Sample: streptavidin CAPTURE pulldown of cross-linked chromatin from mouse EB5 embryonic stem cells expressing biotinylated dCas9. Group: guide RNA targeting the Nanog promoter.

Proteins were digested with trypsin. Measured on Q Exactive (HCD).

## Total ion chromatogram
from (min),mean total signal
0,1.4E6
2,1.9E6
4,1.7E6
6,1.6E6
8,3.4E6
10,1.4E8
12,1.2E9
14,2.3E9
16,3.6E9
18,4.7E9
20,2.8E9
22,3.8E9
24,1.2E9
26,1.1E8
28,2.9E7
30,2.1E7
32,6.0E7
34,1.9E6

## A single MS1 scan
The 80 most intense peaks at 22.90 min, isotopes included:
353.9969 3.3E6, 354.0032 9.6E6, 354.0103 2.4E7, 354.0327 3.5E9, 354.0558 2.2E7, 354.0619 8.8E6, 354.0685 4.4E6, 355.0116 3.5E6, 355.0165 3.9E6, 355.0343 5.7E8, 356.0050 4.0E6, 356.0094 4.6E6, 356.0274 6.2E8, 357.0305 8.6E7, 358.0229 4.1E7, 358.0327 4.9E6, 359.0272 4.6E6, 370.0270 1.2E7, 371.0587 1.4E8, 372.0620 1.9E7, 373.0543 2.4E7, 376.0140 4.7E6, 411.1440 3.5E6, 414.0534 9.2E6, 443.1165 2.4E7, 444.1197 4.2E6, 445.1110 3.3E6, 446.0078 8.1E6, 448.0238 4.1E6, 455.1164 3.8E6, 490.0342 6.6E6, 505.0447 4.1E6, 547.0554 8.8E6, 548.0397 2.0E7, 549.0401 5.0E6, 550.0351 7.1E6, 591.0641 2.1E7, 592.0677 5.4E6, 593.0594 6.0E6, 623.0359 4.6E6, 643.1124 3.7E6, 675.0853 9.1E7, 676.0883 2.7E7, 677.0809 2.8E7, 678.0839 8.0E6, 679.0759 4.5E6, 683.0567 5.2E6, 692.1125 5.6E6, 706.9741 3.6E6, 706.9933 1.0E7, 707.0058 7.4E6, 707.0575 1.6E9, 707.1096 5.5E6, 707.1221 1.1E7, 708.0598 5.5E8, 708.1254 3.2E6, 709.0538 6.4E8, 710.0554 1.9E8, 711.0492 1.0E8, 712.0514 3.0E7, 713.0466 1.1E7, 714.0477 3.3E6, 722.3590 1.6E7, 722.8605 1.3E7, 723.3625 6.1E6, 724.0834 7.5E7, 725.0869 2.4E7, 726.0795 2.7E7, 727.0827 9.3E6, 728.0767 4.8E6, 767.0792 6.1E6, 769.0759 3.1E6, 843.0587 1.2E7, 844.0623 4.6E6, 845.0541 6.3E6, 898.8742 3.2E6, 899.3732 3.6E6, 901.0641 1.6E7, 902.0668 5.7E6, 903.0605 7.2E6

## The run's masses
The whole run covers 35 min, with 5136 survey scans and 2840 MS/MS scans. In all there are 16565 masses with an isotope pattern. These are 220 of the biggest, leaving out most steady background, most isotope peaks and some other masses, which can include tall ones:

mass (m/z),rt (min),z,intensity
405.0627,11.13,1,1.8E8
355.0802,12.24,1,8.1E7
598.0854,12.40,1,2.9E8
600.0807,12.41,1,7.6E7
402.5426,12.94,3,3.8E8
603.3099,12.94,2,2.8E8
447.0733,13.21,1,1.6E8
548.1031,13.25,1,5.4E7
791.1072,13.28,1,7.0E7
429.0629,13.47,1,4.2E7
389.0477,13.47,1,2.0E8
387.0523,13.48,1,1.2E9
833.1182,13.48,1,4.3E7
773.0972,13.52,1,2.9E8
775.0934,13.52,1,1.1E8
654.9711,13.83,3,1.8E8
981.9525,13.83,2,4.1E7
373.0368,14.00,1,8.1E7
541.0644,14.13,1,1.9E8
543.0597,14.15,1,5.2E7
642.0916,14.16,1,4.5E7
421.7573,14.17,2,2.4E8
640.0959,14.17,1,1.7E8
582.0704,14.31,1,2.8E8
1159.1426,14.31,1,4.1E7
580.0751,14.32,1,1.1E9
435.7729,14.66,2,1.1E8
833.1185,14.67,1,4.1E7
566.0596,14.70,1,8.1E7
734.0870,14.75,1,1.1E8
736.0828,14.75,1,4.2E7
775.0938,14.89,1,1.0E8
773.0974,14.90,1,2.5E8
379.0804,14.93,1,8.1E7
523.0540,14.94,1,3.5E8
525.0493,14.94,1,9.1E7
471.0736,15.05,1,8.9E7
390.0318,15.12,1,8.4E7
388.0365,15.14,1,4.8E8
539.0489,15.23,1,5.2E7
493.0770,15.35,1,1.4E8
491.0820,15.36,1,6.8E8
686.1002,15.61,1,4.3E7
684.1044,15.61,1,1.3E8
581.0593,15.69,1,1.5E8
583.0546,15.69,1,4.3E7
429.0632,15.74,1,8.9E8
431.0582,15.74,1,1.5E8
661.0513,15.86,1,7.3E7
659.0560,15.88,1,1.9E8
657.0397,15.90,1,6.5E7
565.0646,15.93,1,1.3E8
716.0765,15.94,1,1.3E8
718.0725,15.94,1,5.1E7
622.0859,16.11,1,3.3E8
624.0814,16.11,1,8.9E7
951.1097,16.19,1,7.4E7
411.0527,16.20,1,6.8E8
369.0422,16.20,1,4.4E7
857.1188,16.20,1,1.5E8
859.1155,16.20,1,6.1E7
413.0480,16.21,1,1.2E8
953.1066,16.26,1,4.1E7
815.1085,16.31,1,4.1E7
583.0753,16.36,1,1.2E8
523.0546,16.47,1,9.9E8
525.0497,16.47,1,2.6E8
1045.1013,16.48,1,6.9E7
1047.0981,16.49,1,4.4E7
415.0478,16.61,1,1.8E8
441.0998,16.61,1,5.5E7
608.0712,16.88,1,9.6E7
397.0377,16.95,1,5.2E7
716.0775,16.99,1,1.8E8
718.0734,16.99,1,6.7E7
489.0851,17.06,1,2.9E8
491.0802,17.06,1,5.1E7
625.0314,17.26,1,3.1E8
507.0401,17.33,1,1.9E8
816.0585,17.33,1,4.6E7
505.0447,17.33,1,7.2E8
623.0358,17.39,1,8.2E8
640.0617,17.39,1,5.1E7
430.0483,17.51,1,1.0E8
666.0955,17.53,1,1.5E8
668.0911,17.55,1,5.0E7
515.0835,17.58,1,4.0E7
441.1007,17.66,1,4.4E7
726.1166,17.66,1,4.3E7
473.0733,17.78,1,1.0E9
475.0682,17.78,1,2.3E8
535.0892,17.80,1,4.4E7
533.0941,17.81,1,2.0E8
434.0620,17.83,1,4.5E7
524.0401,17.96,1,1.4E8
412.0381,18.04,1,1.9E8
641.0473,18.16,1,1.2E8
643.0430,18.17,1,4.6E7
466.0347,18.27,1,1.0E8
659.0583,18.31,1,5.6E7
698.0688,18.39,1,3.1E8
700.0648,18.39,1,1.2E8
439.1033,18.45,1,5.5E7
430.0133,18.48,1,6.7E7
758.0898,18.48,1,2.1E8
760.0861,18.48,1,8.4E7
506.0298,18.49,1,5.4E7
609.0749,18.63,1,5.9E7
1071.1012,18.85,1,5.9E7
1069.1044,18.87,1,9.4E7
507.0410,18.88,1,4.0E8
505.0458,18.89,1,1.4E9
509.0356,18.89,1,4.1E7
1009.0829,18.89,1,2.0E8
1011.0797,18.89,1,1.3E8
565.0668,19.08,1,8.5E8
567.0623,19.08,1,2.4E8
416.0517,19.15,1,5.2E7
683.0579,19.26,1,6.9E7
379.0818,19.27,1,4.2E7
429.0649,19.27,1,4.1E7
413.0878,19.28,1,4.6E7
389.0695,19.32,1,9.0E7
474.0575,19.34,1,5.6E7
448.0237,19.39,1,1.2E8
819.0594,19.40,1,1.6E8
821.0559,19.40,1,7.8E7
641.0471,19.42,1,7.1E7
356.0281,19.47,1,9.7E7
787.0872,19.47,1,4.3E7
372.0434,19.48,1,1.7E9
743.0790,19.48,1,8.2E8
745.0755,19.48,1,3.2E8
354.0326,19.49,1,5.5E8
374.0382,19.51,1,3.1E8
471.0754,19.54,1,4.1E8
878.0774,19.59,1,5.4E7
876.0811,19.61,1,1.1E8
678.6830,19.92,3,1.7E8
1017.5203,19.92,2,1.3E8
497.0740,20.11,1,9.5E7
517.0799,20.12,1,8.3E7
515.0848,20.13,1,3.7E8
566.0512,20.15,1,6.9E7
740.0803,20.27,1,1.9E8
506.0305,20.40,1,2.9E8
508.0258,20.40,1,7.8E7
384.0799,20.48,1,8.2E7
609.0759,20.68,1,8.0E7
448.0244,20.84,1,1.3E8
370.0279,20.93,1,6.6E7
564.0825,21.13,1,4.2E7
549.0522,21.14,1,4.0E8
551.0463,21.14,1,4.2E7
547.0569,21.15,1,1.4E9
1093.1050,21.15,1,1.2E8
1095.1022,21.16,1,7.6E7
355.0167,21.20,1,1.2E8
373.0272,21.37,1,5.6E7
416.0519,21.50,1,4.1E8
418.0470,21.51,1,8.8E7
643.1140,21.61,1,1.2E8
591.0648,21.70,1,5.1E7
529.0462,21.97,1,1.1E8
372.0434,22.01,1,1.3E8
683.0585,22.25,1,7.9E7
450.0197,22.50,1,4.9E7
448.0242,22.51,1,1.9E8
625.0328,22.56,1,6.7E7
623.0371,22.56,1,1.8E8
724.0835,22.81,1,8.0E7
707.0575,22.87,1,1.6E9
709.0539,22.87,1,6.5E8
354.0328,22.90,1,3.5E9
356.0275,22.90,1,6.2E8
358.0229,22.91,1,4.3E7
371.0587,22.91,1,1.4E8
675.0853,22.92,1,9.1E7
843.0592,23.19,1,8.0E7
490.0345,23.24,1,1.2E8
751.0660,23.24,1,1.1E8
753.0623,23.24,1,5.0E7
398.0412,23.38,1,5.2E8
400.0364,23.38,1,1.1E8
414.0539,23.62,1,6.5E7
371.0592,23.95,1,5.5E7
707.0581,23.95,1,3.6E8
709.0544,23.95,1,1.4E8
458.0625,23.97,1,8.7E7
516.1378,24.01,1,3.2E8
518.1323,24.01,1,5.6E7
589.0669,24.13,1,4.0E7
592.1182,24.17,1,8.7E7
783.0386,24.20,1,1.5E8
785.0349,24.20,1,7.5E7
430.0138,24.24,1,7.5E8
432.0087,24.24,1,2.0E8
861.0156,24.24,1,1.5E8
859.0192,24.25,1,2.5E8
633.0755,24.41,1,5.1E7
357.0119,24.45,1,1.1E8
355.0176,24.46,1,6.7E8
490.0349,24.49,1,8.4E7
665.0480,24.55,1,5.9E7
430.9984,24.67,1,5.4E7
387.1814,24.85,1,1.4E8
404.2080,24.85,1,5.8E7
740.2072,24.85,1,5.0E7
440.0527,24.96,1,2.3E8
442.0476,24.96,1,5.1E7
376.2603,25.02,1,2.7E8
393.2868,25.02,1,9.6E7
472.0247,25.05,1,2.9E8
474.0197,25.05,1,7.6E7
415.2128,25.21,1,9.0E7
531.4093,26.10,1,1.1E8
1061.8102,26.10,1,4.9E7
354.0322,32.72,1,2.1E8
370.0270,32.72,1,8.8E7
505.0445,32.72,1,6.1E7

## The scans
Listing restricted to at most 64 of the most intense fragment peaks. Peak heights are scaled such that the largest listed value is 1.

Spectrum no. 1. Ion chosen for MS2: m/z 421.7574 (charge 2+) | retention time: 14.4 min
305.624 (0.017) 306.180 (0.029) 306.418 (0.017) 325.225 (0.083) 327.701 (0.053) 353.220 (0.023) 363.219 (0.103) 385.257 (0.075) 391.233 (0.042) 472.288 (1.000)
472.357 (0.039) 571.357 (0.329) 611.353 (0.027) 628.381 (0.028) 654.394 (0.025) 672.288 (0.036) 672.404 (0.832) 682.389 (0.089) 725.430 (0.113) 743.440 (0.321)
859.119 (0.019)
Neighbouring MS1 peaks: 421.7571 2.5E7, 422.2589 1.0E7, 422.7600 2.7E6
Peptide matches:
#1 VATVSLPR	0.99
Annotated peaks: y6-18^2 327.70, b4-18 353.22, y7-18^2 363.22, y3 385.26, y4 472.29, y5 571.36, y6-18 654.39, y6 672.40, y7-18 725.43, y7 743.44

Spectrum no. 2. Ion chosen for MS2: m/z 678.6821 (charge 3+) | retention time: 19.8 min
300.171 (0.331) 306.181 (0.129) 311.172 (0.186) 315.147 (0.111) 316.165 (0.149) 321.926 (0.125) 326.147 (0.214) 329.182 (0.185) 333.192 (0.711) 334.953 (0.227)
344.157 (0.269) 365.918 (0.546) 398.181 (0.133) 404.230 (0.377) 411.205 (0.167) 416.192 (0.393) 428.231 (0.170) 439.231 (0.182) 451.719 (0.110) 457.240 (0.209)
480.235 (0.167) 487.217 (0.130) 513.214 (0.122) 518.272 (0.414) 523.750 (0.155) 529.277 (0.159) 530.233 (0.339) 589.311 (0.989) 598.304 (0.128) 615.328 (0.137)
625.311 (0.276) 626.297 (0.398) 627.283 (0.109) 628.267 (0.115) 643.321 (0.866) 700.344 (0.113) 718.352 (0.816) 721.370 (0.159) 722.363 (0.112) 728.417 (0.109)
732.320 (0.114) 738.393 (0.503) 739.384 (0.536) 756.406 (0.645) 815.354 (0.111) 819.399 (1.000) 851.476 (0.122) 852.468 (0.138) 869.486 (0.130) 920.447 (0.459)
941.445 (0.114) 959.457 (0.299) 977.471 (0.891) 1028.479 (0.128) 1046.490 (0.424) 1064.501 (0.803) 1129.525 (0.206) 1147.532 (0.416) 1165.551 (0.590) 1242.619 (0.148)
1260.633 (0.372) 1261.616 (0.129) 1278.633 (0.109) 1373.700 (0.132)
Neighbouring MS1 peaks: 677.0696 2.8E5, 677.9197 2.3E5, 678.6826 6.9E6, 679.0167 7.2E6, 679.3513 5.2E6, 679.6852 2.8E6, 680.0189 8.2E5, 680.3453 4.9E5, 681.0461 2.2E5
Peptide matches:
#1 INTQWLLTSGTTEANAWK	0.99
Annotated peaks: internal-WL 300.17, b3-18 311.17, internal-QW 315.15, y2-17 316.17, internal-NTQ-18 326.15, b3 329.18, y2 333.19, internal-NTQ 344.16, internal-TQW-18 398.18, y3 404.23, internal-TQW 416.19, internal-QWL 428.23, b4-18 439.23, y8-18^2 451.72, b4 457.24, y9-18^2 480.24, y4 518.27, y10-18^2 523.75, internal-TQWL 529.28, internal-NTQW 530.23, y5 589.31, a5 615.33, b5-18 625.31, b5-17 626.30, b5 643.32, y6-18 700.34, y6 718.35, b6-18 738.39, b6-17 739.38, b6 756.41, y7 819.40, b7-18 851.48, b7-17 852.47, b7 869.49, y8 920.45, y9-18 959.46, y9 977.47, y10-18 1046.49, y10 1064.50, y11-18 1147.53, y11 1165.55, y12-18 1260.63, y12-17 1261.62, y12 1278.63, y13-18 1373.70

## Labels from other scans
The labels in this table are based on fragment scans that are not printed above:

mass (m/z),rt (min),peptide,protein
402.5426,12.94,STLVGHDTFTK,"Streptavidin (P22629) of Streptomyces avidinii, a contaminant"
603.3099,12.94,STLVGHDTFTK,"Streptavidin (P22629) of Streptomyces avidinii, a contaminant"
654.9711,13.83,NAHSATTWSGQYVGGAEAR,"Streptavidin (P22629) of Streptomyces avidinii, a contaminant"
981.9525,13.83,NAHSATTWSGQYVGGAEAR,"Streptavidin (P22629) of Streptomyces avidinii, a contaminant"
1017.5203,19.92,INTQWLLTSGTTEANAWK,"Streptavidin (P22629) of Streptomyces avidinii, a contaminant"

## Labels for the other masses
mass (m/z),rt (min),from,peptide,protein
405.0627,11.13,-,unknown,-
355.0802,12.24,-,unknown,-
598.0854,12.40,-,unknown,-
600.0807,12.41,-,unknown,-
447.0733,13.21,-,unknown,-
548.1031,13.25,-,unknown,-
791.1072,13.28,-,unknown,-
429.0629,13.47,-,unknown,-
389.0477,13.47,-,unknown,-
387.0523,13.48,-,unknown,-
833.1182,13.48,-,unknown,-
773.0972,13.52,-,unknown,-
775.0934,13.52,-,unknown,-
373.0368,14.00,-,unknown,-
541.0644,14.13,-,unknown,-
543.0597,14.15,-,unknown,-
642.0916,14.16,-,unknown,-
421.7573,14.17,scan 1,VATVSLPR,"Trypsin (P00761) of Sus scrofa, a contaminant"
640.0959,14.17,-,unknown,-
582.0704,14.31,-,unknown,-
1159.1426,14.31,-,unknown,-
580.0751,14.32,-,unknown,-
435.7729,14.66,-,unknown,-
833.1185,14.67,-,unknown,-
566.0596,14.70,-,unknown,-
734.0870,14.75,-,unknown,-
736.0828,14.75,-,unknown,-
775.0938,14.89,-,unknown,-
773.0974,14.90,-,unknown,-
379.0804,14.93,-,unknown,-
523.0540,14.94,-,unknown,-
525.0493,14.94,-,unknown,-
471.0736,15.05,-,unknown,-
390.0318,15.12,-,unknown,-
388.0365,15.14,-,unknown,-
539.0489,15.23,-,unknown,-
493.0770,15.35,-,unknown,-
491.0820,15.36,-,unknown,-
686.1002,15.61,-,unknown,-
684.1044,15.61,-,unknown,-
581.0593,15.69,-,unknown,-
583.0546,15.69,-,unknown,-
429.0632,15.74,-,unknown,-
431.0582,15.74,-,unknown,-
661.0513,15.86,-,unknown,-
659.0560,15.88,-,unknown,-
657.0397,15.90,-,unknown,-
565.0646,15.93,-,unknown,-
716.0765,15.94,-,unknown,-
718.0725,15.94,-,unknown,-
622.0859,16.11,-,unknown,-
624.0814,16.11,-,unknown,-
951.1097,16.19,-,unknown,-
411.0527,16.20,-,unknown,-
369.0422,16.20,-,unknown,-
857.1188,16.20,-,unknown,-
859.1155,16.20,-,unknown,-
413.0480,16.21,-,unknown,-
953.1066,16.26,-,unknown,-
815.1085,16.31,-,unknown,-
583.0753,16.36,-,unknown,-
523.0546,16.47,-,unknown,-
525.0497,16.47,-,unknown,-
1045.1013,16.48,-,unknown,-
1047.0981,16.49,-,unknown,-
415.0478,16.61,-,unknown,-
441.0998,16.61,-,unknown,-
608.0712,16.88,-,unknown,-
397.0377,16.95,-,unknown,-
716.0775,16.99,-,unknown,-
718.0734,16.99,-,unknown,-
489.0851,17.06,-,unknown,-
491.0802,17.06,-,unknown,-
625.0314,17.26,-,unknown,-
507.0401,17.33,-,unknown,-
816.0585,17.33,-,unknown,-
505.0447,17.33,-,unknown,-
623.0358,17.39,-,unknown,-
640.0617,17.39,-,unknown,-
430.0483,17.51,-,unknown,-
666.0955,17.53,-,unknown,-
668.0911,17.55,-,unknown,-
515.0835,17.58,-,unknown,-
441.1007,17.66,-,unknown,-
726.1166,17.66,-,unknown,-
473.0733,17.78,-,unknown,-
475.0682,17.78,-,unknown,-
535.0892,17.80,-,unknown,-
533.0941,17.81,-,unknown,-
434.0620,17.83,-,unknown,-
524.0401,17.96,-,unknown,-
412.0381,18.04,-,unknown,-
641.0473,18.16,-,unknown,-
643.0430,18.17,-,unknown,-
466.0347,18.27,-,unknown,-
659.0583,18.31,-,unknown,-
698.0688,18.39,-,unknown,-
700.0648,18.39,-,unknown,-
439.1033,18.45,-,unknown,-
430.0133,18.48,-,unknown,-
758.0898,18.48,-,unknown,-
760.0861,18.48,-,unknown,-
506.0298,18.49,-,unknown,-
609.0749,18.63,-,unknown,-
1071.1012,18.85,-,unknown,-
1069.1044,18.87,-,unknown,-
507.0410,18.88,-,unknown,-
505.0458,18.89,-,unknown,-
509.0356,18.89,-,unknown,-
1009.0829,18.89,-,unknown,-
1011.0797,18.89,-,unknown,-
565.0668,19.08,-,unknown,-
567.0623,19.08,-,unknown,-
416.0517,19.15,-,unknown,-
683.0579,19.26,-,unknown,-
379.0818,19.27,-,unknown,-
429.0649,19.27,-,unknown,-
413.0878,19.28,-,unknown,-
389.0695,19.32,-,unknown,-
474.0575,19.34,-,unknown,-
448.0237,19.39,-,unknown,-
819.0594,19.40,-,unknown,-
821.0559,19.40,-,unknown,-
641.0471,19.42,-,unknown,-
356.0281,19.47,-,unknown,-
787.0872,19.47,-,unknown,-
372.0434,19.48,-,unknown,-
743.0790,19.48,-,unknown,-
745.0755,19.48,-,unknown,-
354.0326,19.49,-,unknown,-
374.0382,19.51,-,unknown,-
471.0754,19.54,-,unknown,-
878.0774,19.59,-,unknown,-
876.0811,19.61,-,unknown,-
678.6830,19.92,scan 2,INTQWLLTSGTTEANAWK,"Streptavidin (P22629) of Streptomyces avidinii, a contaminant"
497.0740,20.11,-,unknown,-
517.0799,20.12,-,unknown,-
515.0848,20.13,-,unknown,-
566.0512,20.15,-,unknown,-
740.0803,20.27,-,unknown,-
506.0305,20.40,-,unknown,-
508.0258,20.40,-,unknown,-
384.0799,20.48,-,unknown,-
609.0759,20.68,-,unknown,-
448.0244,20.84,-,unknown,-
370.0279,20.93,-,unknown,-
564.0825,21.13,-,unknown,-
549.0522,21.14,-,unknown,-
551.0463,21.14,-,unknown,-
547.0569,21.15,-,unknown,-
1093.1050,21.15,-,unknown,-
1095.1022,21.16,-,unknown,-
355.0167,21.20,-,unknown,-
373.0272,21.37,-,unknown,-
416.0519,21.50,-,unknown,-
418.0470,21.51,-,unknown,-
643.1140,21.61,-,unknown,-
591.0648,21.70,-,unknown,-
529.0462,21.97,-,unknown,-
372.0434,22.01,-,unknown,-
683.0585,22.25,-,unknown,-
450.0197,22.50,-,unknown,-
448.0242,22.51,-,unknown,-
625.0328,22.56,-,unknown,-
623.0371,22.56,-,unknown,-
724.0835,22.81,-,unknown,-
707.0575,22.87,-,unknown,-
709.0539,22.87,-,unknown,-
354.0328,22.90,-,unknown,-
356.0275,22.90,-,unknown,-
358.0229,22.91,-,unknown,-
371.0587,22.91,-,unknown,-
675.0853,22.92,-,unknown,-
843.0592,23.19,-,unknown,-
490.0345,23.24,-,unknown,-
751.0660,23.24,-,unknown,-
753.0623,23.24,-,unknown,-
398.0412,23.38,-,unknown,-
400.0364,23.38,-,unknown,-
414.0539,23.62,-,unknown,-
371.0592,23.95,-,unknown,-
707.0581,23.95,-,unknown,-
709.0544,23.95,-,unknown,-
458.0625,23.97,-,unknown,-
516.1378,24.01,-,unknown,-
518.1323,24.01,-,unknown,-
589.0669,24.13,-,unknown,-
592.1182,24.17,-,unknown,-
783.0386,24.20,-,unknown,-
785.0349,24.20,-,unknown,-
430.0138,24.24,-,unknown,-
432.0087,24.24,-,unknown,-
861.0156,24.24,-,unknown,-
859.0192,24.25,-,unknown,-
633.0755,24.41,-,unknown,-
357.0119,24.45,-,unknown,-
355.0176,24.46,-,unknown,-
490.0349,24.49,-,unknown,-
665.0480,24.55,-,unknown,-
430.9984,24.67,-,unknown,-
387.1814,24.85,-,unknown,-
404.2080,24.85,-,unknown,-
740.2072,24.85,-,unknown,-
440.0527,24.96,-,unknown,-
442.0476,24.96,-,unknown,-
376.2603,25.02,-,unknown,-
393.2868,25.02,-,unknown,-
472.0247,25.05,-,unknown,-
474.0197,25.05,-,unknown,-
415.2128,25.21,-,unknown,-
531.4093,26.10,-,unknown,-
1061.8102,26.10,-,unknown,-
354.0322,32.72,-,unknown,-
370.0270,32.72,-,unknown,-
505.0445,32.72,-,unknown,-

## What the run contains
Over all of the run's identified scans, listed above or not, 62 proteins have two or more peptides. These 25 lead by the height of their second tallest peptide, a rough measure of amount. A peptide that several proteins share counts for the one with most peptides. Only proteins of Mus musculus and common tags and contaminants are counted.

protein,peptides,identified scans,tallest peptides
"Streptavidin (P22629, Streptomyces avidinii), a common contaminant",10,30,3.8E8 1.8E8 1.7E8
"Trypsin (P00761, Sus scrofa), a common contaminant",4,10,2.4E8 3.5E7 2.3E7
"Histone H3.2 (H3c2, P84228) (or a close relative)",6,8,7.9E6 6.1E6 5.3E6
"Histone H1.2 (H1-2, P15864)",5,6,6.8E6 5.7E6 5.1E6
"Histone H2A type 1-B (H2ac4, C0HKE1) (or a close relative)",3,4,5.0E7 5.1E6 2.6E6
"Peptidyl-prolyl cis-trans isomerase A (Ppia, P17742)",8,11,1.1E7 4.8E6 3.5E6
"Tubulin beta-5 chain (Tubb5, P99024)",7,8,1.2E7 4.7E6 2.4E6
"Histone H4 (H4c1, P62806)",5,7,6.7E6 4.7E6 2.5E6
"Histone H2B type 1-C/E/G (H2bc4, Q6ZWY9) (or a close relative)",8,10,1.3E8 4.3E6 2.5E6
"Small ribosomal subunit protein eS8 (Rps8, P62242)",3,3,3.7E6 3.5E6 9.9E5
"Tubulin alpha-1A chain (Tuba1a, P68369) (or a close relative)",3,5,8.2E6 3.2E6 0
"Large ribosomal subunit protein eL6 (Rpl6, P47911)",5,5,3.5E6 3.1E6 2.0E6
"Actin, cytoplasmic 2 (Actg1, P63260) (or a close relative)",4,4,3.7E6 3.1E6 5.9E5
"Histone H1.5 (H1-5, P43276)",3,5,3.7E6 3.0E6 1.6E6
"Heat shock cognate 71 kDa protein (Hspa8, P63017)",5,5,3.4E6 2.9E6 2.7E6
"Glyceraldehyde-3-phosphate dehydrogenase (Gapdh, P16858)",3,4,2.8E6 2.5E6 1.8E6
"Alpha-enolase (Eno1, P17182)",4,5,4.3E6 2.2E6 9.6E5
"Elongation factor 1-alpha 1 (Eef1a1, P10126)",4,4,5.9E6 2.2E6 2.0E6
"Heat shock protein beta-1 (Hspb1, P14602)",3,3,3.2E6 2.2E6 5.7E5
"Large ribosomal subunit protein eL24 (Rpl24, Q8BP67)",5,5,8.6E6 2.0E6 1.6E6
"60 kDa heat shock protein, mitochondrial (Hspd1, P63038)",2,2,2.3E6 2.0E6
"Large ribosomal subunit protein uL2 (Rpl8, P62918)",5,8,6.1E6 1.7E6 1.6E6
"Heterogeneous nuclear ribonucleoprotein A3 (Hnrnpa3, Q8BG05)",3,5,1.7E6 1.6E6 7.0E5
"Phosphoglycerate kinase 1 (Pgk1, P09411)",2,2,2.4E6 1.6E6
"Large ribosomal subunit protein uL15 (Rpl27a, P14115)",2,2,2.5E6 1.5E6